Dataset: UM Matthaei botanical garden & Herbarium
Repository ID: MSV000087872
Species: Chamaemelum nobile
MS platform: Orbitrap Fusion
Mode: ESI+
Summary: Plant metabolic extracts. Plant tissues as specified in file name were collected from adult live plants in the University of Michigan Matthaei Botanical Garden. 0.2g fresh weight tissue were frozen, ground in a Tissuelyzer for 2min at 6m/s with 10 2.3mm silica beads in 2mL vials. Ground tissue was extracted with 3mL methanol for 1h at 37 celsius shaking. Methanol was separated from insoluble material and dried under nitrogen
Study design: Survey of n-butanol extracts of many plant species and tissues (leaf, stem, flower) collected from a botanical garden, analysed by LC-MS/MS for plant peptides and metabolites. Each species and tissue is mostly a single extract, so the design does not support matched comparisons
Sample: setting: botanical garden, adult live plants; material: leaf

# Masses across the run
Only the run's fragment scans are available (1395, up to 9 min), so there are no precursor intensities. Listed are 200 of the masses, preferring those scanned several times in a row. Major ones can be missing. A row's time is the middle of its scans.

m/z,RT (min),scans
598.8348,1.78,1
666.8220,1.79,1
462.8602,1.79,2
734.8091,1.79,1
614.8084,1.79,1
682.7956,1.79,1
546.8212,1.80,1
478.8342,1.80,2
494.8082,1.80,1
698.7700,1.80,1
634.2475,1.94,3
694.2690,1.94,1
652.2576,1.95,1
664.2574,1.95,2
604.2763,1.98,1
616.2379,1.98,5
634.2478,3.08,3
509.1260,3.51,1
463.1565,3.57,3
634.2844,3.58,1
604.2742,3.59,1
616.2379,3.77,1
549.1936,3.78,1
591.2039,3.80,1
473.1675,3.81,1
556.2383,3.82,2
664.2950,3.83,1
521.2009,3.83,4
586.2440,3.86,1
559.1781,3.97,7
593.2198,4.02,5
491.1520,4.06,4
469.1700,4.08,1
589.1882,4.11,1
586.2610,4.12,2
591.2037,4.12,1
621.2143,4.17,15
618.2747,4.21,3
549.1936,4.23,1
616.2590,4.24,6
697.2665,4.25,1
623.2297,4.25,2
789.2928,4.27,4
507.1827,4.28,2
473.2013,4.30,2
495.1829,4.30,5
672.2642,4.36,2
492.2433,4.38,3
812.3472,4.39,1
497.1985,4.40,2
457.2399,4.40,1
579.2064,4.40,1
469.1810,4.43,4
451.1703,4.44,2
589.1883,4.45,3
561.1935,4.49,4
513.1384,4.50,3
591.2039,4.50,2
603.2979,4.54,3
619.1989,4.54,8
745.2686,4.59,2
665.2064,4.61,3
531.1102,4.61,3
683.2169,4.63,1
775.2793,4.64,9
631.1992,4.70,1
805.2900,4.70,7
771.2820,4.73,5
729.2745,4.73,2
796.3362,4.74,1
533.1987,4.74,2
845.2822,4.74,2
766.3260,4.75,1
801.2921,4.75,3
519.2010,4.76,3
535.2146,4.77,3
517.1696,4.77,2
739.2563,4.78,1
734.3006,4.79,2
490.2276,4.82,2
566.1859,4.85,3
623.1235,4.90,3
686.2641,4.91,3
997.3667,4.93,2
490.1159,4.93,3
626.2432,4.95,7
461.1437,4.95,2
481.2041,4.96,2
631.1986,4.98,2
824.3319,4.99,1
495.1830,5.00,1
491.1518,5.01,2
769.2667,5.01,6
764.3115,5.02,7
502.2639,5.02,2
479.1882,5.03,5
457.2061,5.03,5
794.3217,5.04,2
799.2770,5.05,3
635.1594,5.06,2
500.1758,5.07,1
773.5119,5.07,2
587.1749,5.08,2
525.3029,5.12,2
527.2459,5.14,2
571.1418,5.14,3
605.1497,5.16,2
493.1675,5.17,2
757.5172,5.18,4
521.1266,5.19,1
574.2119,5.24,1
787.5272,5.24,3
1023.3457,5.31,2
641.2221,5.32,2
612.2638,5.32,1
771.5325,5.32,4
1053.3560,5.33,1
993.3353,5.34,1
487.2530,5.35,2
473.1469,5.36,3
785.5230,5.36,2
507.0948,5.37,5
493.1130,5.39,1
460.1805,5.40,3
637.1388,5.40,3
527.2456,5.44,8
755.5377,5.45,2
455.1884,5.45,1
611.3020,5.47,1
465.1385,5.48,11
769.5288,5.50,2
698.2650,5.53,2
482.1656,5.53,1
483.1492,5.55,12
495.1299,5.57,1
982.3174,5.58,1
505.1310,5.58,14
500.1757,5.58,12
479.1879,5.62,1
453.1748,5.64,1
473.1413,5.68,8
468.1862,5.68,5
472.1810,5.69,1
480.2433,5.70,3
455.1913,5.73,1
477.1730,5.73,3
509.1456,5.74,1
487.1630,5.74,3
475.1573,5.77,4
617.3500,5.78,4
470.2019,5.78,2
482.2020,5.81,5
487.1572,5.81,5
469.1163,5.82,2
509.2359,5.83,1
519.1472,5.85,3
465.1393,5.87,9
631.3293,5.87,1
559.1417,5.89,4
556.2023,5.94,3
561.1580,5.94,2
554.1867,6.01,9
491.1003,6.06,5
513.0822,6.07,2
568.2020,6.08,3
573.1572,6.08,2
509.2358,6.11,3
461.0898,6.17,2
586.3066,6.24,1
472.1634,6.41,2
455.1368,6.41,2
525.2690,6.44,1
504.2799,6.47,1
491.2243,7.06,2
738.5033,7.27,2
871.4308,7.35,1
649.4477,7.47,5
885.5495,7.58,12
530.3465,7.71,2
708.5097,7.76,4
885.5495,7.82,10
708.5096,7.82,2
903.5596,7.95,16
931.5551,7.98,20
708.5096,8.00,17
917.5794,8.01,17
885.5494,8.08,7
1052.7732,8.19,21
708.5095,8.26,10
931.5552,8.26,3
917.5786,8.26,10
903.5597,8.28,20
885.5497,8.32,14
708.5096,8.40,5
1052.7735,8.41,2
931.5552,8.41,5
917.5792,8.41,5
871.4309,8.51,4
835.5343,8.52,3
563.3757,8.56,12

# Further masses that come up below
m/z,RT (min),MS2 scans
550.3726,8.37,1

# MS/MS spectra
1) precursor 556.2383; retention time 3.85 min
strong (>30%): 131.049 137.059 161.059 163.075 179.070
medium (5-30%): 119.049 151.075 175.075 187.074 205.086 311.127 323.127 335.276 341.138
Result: [M+NH4]+ of C26H34O12; a weak lead is COc1cc(C(OC2OC(CO)C(O)C(O)C2O)C(CO)Oc2ccc(C=CCO)cc2OC)ccc1O or something close to it. Confidence 0.53.
Peak assignments: 119.049 C8H7O+ | 131.049 C9H7O+ | 137.059 C8H9O2+ | 151.075 C9H11O2+ | 161.059 C10H9O2+ | 163.075 C10H11O2+ | 175.075 C11H11O2+ | 179.070 C10H11O3+ | 205.086 C12H13O3+

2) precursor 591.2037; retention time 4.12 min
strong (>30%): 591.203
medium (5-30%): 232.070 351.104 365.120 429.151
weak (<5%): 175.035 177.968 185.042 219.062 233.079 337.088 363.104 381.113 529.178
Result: [M+Na]+ of C27H36O13; a weak lead is Citrusin B, COc1cc(C(O)C(CO)Oc2c(OC)cc(C=CCO)cc2OC)ccc1OC1OC(CO)C(O)C(O)C1O or something close to it. Confidence 0.61.
Peak assignments: 185.042 C6H10NaO5+ | 219.062 C10H12NaO4+ | 232.070 C11H13NaO4+• | 233.079 C11H14NaO4+ | 337.088 C14H18NaO8+ | 351.104 C15H20NaO8+ | 363.104 C16H20NaO8+ | 365.120 C16H22NaO8+ | 429.151 C21H26NaO8+ | 591.203 C27H36NaO13+ precursor

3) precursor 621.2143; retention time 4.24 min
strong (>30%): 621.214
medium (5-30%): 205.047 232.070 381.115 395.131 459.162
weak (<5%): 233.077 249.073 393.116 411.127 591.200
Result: Likely formula C28H38O14 ([M+Na]+, ion C28H38NaO14+). Confidence 0.99.
Possible structures for C28H38O14 [M+Na]+ (probability): COc1cc(C=CCO)cc(OC)c1OC(CO)C(O)c1cc(OC)c(OC2OC(CO)C(O)C(O)C2O)c(OC)c1 (0.44) | COc1cc(C(O)C(COC2OC(CO)C(O)C(O)C2O)Oc2c(OC)cc(CC=CO)cc2OC)cc(OC)c1O (0.04) | COc1cc(OC(CO)C(O)c2cc(OC)c(OC3OC(CO)C(O)C(O)C3O)c(OC)c2)c(OC)cc1C=CCO (0.04) | not listed (0.48)
Peak assignments: 205.047 C9H10NaO4+ | 232.070 C11H13NaO4+• | 249.073 C11H14NaO5+ | 381.115 C16H22NaO9+ | 393.116 C17H22NaO9+ | 395.131 C17H24NaO9+ | 459.162 C22H28NaO9+ | 621.214 C28H38NaO14+ precursor

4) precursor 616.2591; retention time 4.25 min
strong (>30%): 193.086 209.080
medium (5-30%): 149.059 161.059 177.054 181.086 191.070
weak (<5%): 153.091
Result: Comes out with scan 3, and together they fit one molecule, C28H38O14, as [M+Na]+ there and [M+NH4]+ here. [M+NH4]+ of C28H38O14; a weak lead is COc1cc(C=CCO)cc(OC)c1OC(CO)C(O)c1cc(OC)c(OC2OC(CO)C(O)C(O)C2O)c(OC)c1 or something close to it. Confidence 0.52.
Possible structures for C28H38O14 [M+NH4]+ (probability): COc1cc(C=CCO)cc(OC)c1OC(CO)C(O)c1cc(OC)c(OC2OC(CO)C(O)C(O)C2O)c(OC)c1 (0.11) | COc1cc(C(O)C(COC2OC(CO)C(O)C(O)C2O)Oc2c(OC)cc(C=CCO)cc2OC)cc(OC)c1O (0.09) | COc1cc(C(O)C(CO)Oc2c(OC)cc(C=CCOC3OC(CO)C(O)C(O)C3O)cc2OC)cc(OC)c1O (0.04) | COc1cc(C(O)C(COC2C(O)OC(CO)C(O)C2O)Oc2c(OC)cc(C=CCO)cc2OC)cc(OC)c1O (0.03) | not listed (0.73)
Peak assignments: 149.059 C9H9O2+ | 153.091 C9H13O2+ | 161.059 C10H9O2+ | 177.054 C10H9O3+ | 181.086 C10H13O3+ | 191.070 C11H11O3+ | 193.086 C11H13O3+ | 209.080 C11H13O4+

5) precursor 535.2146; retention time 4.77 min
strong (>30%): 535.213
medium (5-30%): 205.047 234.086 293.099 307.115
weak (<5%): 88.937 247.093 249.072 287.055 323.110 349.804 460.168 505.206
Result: Likely COc1cc(C(O)C(CO)Oc2c(OC)cc(CCCO)cc2OC)cc(OC)c1OC(CO)CO (C25H36O11, [M+Na]+). Confidence 0.72.
Possible structures for C25H36O11 [M+Na]+ (probability): COc1cc(C(O)C(CO)Oc2c(OC)cc(CCCO)cc2OC)cc(OC)c1OC(CO)CO (0.72) | not listed (0.28)
Peak assignments: 205.047 C9H10NaO4+ | 234.086 C11H15NaO4+• | 247.093 C12H16NaO4+ | 249.072 C11H14NaO5+ | 287.055 C15H11O6+ | 293.099 C13H18NaO6+ | 307.115 C14H20NaO6+ | 323.110 C14H20NaO7+ | 505.206 C24H34NaO10+ loss of CH2O | 535.213 C25H36NaO11+ precursor

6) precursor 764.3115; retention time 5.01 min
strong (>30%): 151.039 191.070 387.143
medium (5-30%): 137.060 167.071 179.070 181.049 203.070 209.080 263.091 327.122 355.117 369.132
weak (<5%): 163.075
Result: [M+NH4]+ of C37H46O16; a weak lead is COc1cc(C2OC(c3cc(OC)c(OC(CO)C(O)c4ccc(OC5OC(CO)C(O)C(O)C5O)c(OC)c4)c(OC)c3)C3COCC23)ccc1O or something close to it. Confidence 0.52.
Peak assignments: 137.060 C8H9O2+ | 151.039 C8H7O3+ | 163.075 C10H11O2+ | 167.071 C9H11O3+ | 179.070 C10H11O3+ | 181.049 C9H9O4+ | 191.070 C11H11O3+ | 203.070 C12H11O3+ | 263.091 C14H15O5+ | 327.122 C19H19O5+ | 355.117 C20H19O6+ | 369.132 C21H21O6+ | 387.143 C21H23O7+

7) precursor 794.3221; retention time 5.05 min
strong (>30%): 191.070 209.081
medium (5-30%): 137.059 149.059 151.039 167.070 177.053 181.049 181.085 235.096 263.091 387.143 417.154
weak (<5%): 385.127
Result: [M+NH4]+ of C38H48O17; a weak lead is COc1cc(C(O)C(CO)Oc2c(OC)cc(C3OC(c4cc(OC)c(O)c(OC)c4)C4COCC34)cc2OC)ccc1OC1OC(CO)C(O)C(O)C1O or something close to it. Confidence 0.52. Class: Lignan glycosides.
Peak assignments: 137.059 C8H9O2+ | 149.059 C9H9O2+ | 151.039 C8H7O3+ | 167.070 C9H11O3+ | 181.049 C9H9O4+ | 191.070 C11H11O3+ | 209.081 C11H13O4+ | 235.096 C13H15O4+ | 263.091 C14H15O5+ | 385.127 C21H21O7+ | 387.143 C21H23O7+ | 417.154 C22H25O8+

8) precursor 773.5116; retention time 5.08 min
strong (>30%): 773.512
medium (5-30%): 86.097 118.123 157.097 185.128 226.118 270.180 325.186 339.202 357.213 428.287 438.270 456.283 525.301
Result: [M+H]+ of C36H68N8O10; a weak lead is CCC(C)C(NC(=O)C(C)NC(=O)CCCN)C(=O)NC(CO)C(=O)NC(C(=O)NC(CO)C(=O)NC(CC(C)C)C(=O)NC(CO)CC(C)C)C(C)C or something close to it. Confidence 0.51.
Peak assignments: 86.097 C5H12N+ | 118.123 C6H16NO+ | 157.097 C7H13N2O2+ | 185.128 C9H17N2O2+ | 226.118 C10H16N3O3+ | 270.180 C11H22N6O2+• | 456.283 C21H38N5O6+ | 773.512 C36H69N8O10+ precursor

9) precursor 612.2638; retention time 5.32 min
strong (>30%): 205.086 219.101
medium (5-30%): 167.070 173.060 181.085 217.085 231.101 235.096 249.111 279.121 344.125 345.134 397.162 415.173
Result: [M+NH4]+ of C29H38O13; a weak lead is COc1cc(C2OCC3C(c4cc(OC)c(OC5OC(CO)C(O)C(O)C5O)c(OC)c4)OCC23)cc(OC)c1OC or something close to it. Confidence 0.50. Class: Lignan glycosides.
Possible structures for C29H38O13 [M+NH4]+ (probability): COc1cc(C2OCC3C(c4cc(OC)c(OC5OC(CO)C(O)C(O)C5O)c(OC)c4)OCC23)cc(OC)c1OC (0.18) | COc1cc(C2OCC3C(c4cc(OC)c(OC)c(OC5OC(CO)C(O)C(O)C5O)c4)OCC23)cc(OC)c1OC (in silico) (0.03) | not listed (0.79)
Peak assignments: 167.070 C9H11O3+ | 173.060 C11H9O2+ | 181.085 C10H13O3+ | 205.086 C12H13O3+ | 217.085 C13H13O3+ | 219.101 C13H15O3+ | 231.101 C14H15O3+ | 235.096 C13H15O4+ | 344.125 C19H20O6+• | 345.134 C19H21O6+

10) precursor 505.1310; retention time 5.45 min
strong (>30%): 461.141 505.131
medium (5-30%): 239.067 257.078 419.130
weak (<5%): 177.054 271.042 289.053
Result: Likely formula C22H26O12 ([M+Na]+, ion C22H26NaO12+). Confidence 0.99.
Peak assignments: 177.054 C10H9O3+ | 239.067 C13H12NaO3+ | 257.078 C13H14NaO4+ | 271.042 C9H12NaO8+ | 289.053 C9H14NaO9+ | 419.130 C19H24NaO9+ loss of C3H2O3 | 461.141 C21H26NaO10+ loss of CO2 | 505.131 C22H26NaO12+ precursor

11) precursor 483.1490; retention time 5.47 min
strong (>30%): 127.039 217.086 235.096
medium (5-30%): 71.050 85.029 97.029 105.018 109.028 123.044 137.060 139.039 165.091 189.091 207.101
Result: Elutes with scan 10, and together they fit one molecule, C22H26O12, as [M+Na]+ there and [M+H]+ here. That would make the ion C22H27O12+.
Peak assignments: 71.050 C4H7O+ | 85.029 C4H5O2+ | 97.029 C5H5O2+ | 105.018 C3H5O4+ | 109.028 C6H5O2+ | 123.044 C7H7O2+ | 127.039 C6H7O3+ | 137.060 C8H9O2+ | 139.039 C7H7O3+ | 165.091 C10H13O2+ | 189.091 C12H13O2+ | 207.101 C12H15O3+ | 217.086 C13H13O3+ | 235.096 C13H15O4+

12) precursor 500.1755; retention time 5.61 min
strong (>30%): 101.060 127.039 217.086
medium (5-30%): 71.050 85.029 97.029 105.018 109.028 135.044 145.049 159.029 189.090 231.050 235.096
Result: Appears at about the same time as scan 10, and together they fit one molecule, C22H26O12, as [M+Na]+ there and [M+NH4]+ here. That would make the ion C22H30NO12+.
Peak assignments: 71.050 C4H7O+ | 85.029 C4H5O2+ | 97.029 C5H5O2+ | 101.060 C5H9O2+ | 105.018 C3H5O4+ | 109.028 C6H5O2+ | 127.039 C6H7O3+ | 135.044 C8H7O2+ | 145.049 C6H9O4+ | 159.029 C6H7O5+ | 189.090 C12H13O2+ | 217.086 C13H13O3+ | 231.050 C9H11O7+ | 235.096 C13H15O4+

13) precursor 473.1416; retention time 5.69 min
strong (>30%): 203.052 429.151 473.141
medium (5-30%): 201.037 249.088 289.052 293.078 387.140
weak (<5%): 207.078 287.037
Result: Likely formula C22H26O10 ([M+Na]+, ion C22H26NaO10+). Confidence 0.98.
Possible structures for C22H26O10 [M+Na]+ (probability): CC#CC#CC#CC=CCCC(COC(=O)CC(=O)O)OC1OC(CO)C(O)C(O)C1O (0.18) | not listed (0.82)
Peak assignments: 201.037 C6H10NaO6+ | 203.052 C6H12NaO6+ | 207.078 C13H12NaO+ | 249.088 C15H14NaO2+ | 287.037 C9H12NaO9+ | 289.052 C9H14NaO9+ | 293.078 C16H14NaO4+ | 387.140 C19H24NaO7+ loss of C3H2O3 | 429.151 C21H26NaO8+ loss of CO2 | 473.141 C22H26NaO10+ precursor

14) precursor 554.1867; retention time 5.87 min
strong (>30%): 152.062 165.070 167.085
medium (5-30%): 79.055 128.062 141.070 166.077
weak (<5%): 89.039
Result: Likely formula C25H28O13 ([M+NH4]+, ion C25H32NO13+). Another ion of the same compound would help confirm this. Confidence 0.88.
Peak assignments: 79.055 C6H7+ | 89.039 C7H5+ | 141.070 C11H9+ | 152.062 C12H8+• | 165.070 C13H9+ | 166.077 C13H10+• | 167.085 C13H11+

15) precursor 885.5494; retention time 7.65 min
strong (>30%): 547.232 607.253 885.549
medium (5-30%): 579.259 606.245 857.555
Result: [M+H]+ of C55H72N4O6; a weak lead is Pheophytin-b, C=Cc1c(C)c2cc3nc(c4c5[nH]c(cc6nc(cc1[nH]2)C(C=O)=C6CC)c(C)c5C(=O)C4C(=O)OC)C(CCC(=O)OCC=C(C)CCCC(C)CCCC(C)CCCC(C)C)C3C or something close to it. Confidence 0.67.
Peak assignments: 547.232 C33H31N4O4+ | 579.259 C34H35N4O5+ | 606.245 C35H34N4O6+• | 607.253 C35H35N4O6+ | 857.555 C54H73N4O5+ loss of CO | 885.549 C55H73N4O6+ precursor

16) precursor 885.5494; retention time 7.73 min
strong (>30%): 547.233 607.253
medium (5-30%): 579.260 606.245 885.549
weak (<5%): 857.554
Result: [M+H]+ of C55H72N4O6; a weak lead is Pheophytin-b, C=Cc1c(C)c2cc3nc(c4c5[nH]c(cc6nc(cc1[nH]2)C(C=O)=C6CC)c(C)c5C(=O)C4C(=O)OC)C(CCC(=O)OCC=C(C)CCCC(C)CCCC(C)CCCC(C)C)C3C or something close to it. Confidence 0.67.
Peak assignments: 547.233 C33H31N4O4+ | 579.260 C34H35N4O5+ | 606.245 C35H34N4O6+• | 607.253 C35H35N4O6+ | 857.554 C54H73N4O5+ loss of CO | 885.549 C55H73N4O6+ precursor

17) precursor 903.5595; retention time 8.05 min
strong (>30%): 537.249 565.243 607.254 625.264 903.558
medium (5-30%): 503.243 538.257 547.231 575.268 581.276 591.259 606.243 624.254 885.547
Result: [M+H]+ of C55H74N4O7; a weak lead is C=Cc1c(C)c2cc3nc(c4c5nc(cc6[nH]c(cc1[nH]2)c(C)c6CC)C(C)=C5C(=O)OC4(O)C(=O)OC)C(CCC(=O)OCC=C(C)CCCC(C)CCCC(C)CCCC(C)C)C3C or something close to it. Confidence 0.62.
Peak assignments: 537.249 C32H33N4O4+ | 547.231 C30H33N3O7+• | 565.243 C33H33N4O5+ | 575.268 C35H35N4O4+ | 581.276 C34H37N4O5+ | 591.259 C35H35N4O5+ | 607.254 C35H35N4O6+ | 625.264 C35H37N4O7+ | 903.558 C55H75N4O7+ precursor

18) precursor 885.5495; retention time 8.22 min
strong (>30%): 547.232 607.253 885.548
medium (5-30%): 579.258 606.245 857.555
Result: [M+H]+ of C55H72N4O6; a weak lead is Pheophytin-b, C=Cc1c(C)c2cc3nc(c4c5[nH]c(cc6nc(cc1[nH]2)C(C=O)=C6CC)c(C)c5C(=O)C4C(=O)OC)C(CCC(=O)OCC=C(C)CCCC(C)CCCC(C)CCCC(C)C)C3C or something close to it. Confidence 0.67.
Peak assignments: 547.232 C33H31N4O4+ | 579.258 C34H35N4O5+ | 606.245 C35H34N4O6+• | 607.253 C35H35N4O6+ | 857.555 C54H73N4O5+ loss of CO | 885.548 C55H73N4O6+ precursor

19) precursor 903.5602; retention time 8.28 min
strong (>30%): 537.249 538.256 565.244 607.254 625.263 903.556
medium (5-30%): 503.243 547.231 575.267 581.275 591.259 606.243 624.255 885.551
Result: [M+H]+ of C55H74N4O7; a weak lead is C=Cc1c(C)c2cc3nc(c4c5nc(cc6[nH]c(cc1[nH]2)c(C)c6CC)C(C)=C5C(=O)OC4(O)C(=O)OC)C(CCC(=O)OCC=C(C)CCCC(C)CCCC(C)CCCC(C)C)C3C or something close to it. Confidence 0.62.
Peak assignments: 537.249 C32H33N4O4+ | 538.256 C29H36N3O7+ | 547.231 C30H33N3O7+• | 565.244 C33H33N4O5+ | 575.267 C35H35N4O4+ | 581.275 C34H37N4O5+ | 591.259 C35H35N4O5+ | 607.254 C35H35N4O6+ | 625.263 C35H37N4O7+ | 885.551 C55H73N4O6+ loss of H2O | 903.556 C55H75N4O7+ precursor

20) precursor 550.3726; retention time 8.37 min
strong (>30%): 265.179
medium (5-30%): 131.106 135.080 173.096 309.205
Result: [M+NH4]+ of C31H48O7; best candidate, uncertain: CCCCOCCOCC(O)COc1ccc(C(C)(C)c2ccc(OCC(O)COCCCC)cc2)cc1. Confidence 0.65. Class: Benzene and substituted derivatives.
Possible structures for C31H48O7 [M+NH4]+ (probability): CCCCOCCOCC(O)COc1ccc(C(C)(C)c2ccc(OCC(O)COCCCC)cc2)cc1 (0.65) | CC(C)COCCOCC(O)COc1ccc(C(C)(C)c2ccc(OCC(O)COCC(C)C)cc2)cc1 (in silico) (0.03) | not listed (0.32)
Peak assignments: 131.106 C7H15O2+ | 135.080 C9H11O+ | 173.096 C12H13O+ | 265.179 C16H25O3+ | 309.205 C18H29O4+

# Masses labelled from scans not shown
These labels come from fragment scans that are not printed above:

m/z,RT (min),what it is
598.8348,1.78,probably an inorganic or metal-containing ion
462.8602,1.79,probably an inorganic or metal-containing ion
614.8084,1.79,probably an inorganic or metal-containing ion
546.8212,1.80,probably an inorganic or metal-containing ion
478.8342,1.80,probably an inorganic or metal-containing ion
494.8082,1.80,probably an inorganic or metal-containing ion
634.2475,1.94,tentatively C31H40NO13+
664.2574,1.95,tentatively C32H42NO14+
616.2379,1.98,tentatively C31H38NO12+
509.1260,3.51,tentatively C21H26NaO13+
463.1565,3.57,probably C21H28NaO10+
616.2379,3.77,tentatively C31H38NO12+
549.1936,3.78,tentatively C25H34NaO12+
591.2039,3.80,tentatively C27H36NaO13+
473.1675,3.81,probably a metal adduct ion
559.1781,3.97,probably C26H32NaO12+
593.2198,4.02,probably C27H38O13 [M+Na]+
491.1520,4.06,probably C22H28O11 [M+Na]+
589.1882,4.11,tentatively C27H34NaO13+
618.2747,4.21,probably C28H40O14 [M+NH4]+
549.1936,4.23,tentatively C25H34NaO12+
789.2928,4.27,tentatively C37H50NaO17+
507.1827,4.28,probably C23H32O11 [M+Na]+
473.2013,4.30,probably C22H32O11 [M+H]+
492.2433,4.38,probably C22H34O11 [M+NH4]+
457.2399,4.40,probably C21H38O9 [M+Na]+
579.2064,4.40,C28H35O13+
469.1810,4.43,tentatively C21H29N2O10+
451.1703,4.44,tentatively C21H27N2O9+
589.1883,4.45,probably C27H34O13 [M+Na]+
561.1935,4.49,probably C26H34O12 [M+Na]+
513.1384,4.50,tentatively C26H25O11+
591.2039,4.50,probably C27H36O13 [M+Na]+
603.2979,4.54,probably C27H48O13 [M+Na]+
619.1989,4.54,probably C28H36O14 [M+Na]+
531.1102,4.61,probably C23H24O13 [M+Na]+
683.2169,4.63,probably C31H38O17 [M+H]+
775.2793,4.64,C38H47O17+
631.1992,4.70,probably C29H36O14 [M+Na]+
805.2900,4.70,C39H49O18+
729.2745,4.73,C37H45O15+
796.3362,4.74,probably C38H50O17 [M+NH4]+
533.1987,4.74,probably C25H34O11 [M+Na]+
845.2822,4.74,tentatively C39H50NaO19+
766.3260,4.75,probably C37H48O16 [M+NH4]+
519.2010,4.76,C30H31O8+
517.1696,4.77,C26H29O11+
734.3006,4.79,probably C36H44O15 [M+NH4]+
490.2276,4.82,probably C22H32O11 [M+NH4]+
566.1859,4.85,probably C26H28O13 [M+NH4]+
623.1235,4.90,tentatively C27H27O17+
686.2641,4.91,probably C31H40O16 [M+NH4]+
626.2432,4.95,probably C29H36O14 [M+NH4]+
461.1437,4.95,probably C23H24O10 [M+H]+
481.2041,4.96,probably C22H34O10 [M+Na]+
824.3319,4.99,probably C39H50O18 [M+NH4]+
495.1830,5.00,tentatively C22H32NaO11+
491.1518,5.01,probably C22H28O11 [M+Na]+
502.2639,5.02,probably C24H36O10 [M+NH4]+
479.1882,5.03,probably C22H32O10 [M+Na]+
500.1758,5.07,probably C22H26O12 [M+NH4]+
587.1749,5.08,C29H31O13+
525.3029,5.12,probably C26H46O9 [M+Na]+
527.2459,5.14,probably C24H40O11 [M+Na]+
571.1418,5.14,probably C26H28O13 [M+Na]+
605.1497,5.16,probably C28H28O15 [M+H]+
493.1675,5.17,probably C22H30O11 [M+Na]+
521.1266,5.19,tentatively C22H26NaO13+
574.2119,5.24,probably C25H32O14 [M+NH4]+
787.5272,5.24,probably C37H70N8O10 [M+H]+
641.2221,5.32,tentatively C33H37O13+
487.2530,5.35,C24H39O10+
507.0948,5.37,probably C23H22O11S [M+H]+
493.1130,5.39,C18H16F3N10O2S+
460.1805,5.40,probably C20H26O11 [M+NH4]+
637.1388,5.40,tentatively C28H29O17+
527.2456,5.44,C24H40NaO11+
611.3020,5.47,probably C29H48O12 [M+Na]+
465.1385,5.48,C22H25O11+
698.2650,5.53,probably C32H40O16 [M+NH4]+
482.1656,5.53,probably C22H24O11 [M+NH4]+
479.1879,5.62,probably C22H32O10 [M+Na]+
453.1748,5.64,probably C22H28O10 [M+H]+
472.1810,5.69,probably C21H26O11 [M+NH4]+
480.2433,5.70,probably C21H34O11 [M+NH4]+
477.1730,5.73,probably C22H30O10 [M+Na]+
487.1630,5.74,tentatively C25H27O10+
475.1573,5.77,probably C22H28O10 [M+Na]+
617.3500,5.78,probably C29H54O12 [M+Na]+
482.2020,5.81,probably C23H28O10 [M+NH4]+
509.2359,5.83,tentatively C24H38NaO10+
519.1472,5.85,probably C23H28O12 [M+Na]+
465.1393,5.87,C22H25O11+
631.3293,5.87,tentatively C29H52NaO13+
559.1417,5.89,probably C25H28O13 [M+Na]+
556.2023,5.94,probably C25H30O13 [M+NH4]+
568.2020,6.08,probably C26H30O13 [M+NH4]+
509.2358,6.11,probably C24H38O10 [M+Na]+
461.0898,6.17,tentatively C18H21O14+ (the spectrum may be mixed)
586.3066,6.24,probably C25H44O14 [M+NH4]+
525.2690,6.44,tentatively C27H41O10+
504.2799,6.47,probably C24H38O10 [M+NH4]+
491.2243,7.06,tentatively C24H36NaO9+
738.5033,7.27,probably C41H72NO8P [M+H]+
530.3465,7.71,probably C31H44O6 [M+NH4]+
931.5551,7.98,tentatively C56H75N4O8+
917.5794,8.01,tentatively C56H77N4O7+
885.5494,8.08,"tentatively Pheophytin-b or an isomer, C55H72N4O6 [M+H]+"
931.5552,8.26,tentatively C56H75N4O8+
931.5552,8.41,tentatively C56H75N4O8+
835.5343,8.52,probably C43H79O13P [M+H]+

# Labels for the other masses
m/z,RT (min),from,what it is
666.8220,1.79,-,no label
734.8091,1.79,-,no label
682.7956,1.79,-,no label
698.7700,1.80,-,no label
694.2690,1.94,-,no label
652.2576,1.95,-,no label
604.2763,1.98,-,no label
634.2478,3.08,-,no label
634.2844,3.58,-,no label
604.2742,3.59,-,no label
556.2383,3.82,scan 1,"tentatively COc1cc(C(OC2OC(CO)C(O)C(O)C2O)C(CO)Oc2ccc(C=CCO)cc2OC)ccc1O or an isomer, C26H34O12 [M+NH4]+"
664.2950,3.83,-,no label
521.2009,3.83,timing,probably [M+H-H2O]+ of the molecule that gives 556.2383 (C26H34O12)
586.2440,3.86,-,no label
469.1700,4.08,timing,probably [M+H]+ of the molecule that gives 491.1520 (C22H28O11)
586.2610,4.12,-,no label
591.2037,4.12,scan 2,"tentatively Citrusin B or an isomer, C27H36O13 [M+Na]+"
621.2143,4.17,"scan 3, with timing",probably [M+Na]+ of the molecule that gives 616.2590 (C28H38O14)
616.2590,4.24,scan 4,"tentatively COc1cc(C=CCO)cc(OC)c1OC(CO)C(O)c1cc(OC)c(OC2OC(CO)C(O)C(O)C2O)c(OC)c1 or an isomer, C28H38O14 [M+NH4]+"
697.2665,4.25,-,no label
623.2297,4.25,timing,probably [M+Na]+ of the molecule that gives 618.2747 (C28H40O14)
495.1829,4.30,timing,probably [M+Na]+ of the molecule that gives 473.2013 (C22H32O11)
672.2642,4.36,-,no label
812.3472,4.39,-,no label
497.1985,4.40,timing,probably [M+Na]+ of the molecule that gives 492.2433 (C22H34O11)
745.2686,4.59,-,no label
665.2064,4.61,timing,probably [M+H-H2O]+ of the molecule that gives 683.2169 (C31H38O17)
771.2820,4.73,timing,probably [M+Na]+ of the molecule that gives 766.3260 (C37H48O16)
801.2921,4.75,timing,probably [M+Na]+ of the molecule that gives 796.3362 (C38H50O17)
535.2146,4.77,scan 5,"likely COc1cc(C(O)C(CO)Oc2c(OC)cc(CCCO)cc2OC)cc(OC)c1OC(CO)CO, C25H36O11 [M+Na]+"
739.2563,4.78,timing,probably [M+Na]+ of the molecule that gives 734.3006 (C36H44O15)
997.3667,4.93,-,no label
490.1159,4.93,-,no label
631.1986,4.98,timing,probably [M+Na]+ of the molecule that gives 626.2432 (C29H36O14)
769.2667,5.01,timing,probably [M+Na]+ of the molecule that gives 764.3115 (C37H46O16)
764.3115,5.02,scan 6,"tentatively COc1cc(C2OC(c3cc(OC)c(OC(CO)C(O)c4ccc(OC5OC(CO)C(O)C(O)C5O)c(OC)c4)c(OC)c3)C3COCC23)ccc1O or an isomer, C37H46O16 [M+NH4]+"
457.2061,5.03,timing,probably [M+H]+ of the molecule that gives 479.1882 (C22H32O10)
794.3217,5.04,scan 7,"tentatively COc1cc(C(O)C(CO)Oc2c(OC)cc(C3OC(c4cc(OC)c(O)c(OC)c4)C4COCC34)cc2OC)ccc1OC1OC(CO)C(O)C(O)C1O or an isomer, C38H48O17 [M+NH4]+"
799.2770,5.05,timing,probably [M+Na]+ of the molecule that gives 794.3217 (C38H48O17)
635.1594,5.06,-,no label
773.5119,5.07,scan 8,"tentatively CCC(C)C(NC(=O)C(C)NC(=O)CCCN)C(=O)NC(CO)C(=O)NC(C(=O)NC(CO)C(=O)NC(CC(C)C)C(=O)NC(CO)CC(C)C)C(C)C or an isomer, C36H68N8O10 [M+H]+"
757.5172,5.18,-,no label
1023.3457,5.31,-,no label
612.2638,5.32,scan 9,"tentatively COc1cc(C2OCC3C(c4cc(OC)c(OC5OC(CO)C(O)C(O)C5O)c(OC)c4)OCC23)cc(OC)c1OC or an isomer, C29H38O13 [M+NH4]+"
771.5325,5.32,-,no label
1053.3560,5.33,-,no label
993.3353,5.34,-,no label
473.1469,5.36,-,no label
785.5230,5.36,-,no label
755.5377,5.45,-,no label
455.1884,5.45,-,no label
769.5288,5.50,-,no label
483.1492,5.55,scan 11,probably C22H26O12 [M+H]+
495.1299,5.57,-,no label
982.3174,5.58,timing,probably [2M+NH4]+ of the molecule that gives 483.1492 (C22H26O12)
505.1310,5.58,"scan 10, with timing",probably [M+Na]+ of the molecule that gives 483.1492 (C22H26O12)
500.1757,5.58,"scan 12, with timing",probably [M+NH4]+ of the molecule that gives 483.1492 (C22H26O12)
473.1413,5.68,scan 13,probably C22H26O10 [M+Na]+
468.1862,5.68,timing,probably [M+NH4]+ of the molecule that gives 473.1413 (C22H26O10)
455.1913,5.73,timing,probably [M+H]+ of the molecule that gives 477.1730 (C22H30O10)
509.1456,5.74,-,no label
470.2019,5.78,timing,probably [M+NH4]+ of the molecule that gives 475.1573 (C22H28O10)
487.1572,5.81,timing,probably [M+Na]+ of the molecule that gives 482.2020 (C23H28O10)
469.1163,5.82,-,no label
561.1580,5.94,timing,probably [M+Na]+ of the molecule that gives 556.2023 (C25H30O13)
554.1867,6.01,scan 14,probably C25H28O13 [M+NH4]+
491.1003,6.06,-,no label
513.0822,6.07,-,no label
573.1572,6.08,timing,probably [M+Na]+ of the molecule that gives 568.2020 (C26H30O13)
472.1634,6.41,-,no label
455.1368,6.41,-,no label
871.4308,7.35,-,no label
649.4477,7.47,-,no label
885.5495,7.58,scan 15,"tentatively Pheophytin-b or an isomer, C55H72N4O6 [M+H]+"
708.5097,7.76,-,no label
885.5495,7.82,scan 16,"tentatively Pheophytin-b or an isomer, C55H72N4O6 [M+H]+"
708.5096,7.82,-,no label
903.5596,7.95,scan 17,"tentatively C=Cc1c(C)c2cc3nc(c4c5nc(cc6[nH]c(cc1[nH]2)c(C)c6CC)C(C)=C5C(=O)OC4(O)C(=O)OC)C(CCC(=O)OCC=C(C)CCCC(C)CCCC(C)CCCC(C)C)C3C or an isomer, C55H74N4O7 [M+H]+"
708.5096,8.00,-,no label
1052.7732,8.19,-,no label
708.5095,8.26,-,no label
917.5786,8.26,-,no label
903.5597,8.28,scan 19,"tentatively C=Cc1c(C)c2cc3nc(c4c5nc(cc6[nH]c(cc1[nH]2)c(C)c6CC)C(C)=C5C(=O)OC4(O)C(=O)OC)C(CCC(=O)OCC=C(C)CCCC(C)CCCC(C)CCCC(C)C)C3C or an isomer, C55H74N4O7 [M+H]+"
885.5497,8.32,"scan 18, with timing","tentatively Pheophytin-b or an isomer, C55H72N4O6 [M+H]+, though it may just be [M+H-H2O]+ of the molecule that gives 903.5597 (C55H74N4O7)"
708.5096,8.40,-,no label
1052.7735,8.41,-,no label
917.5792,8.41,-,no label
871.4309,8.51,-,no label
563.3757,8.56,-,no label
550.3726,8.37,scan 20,"tentatively CCCCOCCOCC(O)COc1ccc(C(C)(C)c2ccc(OCC(O)COCCCC)cc2)cc1, C31H48O7 [M+NH4]+, usually a lab contaminant"

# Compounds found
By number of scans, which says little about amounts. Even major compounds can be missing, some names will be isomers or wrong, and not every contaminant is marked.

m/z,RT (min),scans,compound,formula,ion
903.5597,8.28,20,tentatively C=Cc1c(C)c2cc3nc(c4c5nc(cc6[nH]c(cc1[nH]2)c(C)c6CC)C(C)=C5C(=O)OC4(O)C(=O)OC)C(CCC(=O)OCC=C(C)CCCC(C)CCCC(C)CCCC(C)C)C3C or an isomer,C55H74N4O7,[M+H]+
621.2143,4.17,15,tentatively COc1cc(C=CCO)cc(OC)c1OC(CO)C(O)c1cc(OC)c(OC2OC(CO)C(O)C(O)C2O)c(OC)c1 or an isomer,C28H38O14,probably [M+Na]+
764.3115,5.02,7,tentatively COc1cc(C2OC(c3cc(OC)c(OC(CO)C(O)c4ccc(OC5OC(CO)C(O)C(O)C5O)c(OC)c4)c(OC)c3)C3COCC23)ccc1O or an isomer,C37H46O16,[M+NH4]+
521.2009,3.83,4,tentatively COc1cc(C(OC2OC(CO)C(O)C(O)C2O)C(CO)Oc2ccc(C=CCO)cc2OC)ccc1O or an isomer,C26H34O12,probably [M+H-H2O]+
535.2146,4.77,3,likely COc1cc(C(O)C(CO)Oc2c(OC)cc(CCCO)cc2OC)cc(OC)c1OC(CO)CO,C25H36O11,[M+Na]+
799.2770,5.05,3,tentatively COc1cc(C(O)C(CO)Oc2c(OC)cc(C3OC(c4cc(OC)c(O)c(OC)c4)C4COCC34)cc2OC)ccc1OC1OC(CO)C(O)C(O)C1O or an isomer,C38H48O17,probably [M+Na]+
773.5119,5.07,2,tentatively CCC(C)C(NC(=O)C(C)NC(=O)CCCN)C(=O)NC(CO)C(=O)NC(C(=O)NC(CO)C(=O)NC(CC(C)C)C(=O)NC(CO)CC(C)C)C(C)C or an isomer,C36H68N8O10,[M+H]+
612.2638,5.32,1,tentatively COc1cc(C2OCC3C(c4cc(OC)c(OC5OC(CO)C(O)C(O)C5O)c(OC)c4)OCC23)cc(OC)c1OC or an isomer,C29H38O13,[M+NH4]+
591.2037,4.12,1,tentatively Citrusin B or an isomer,C27H36O13,[M+Na]+
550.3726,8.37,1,"tentatively CCCCOCCOCC(O)COc1ccc(C(C)(C)c2ccc(OCC(O)COCCCC)cc2)cc1, usually a lab contaminant",C31H48O7,[M+NH4]+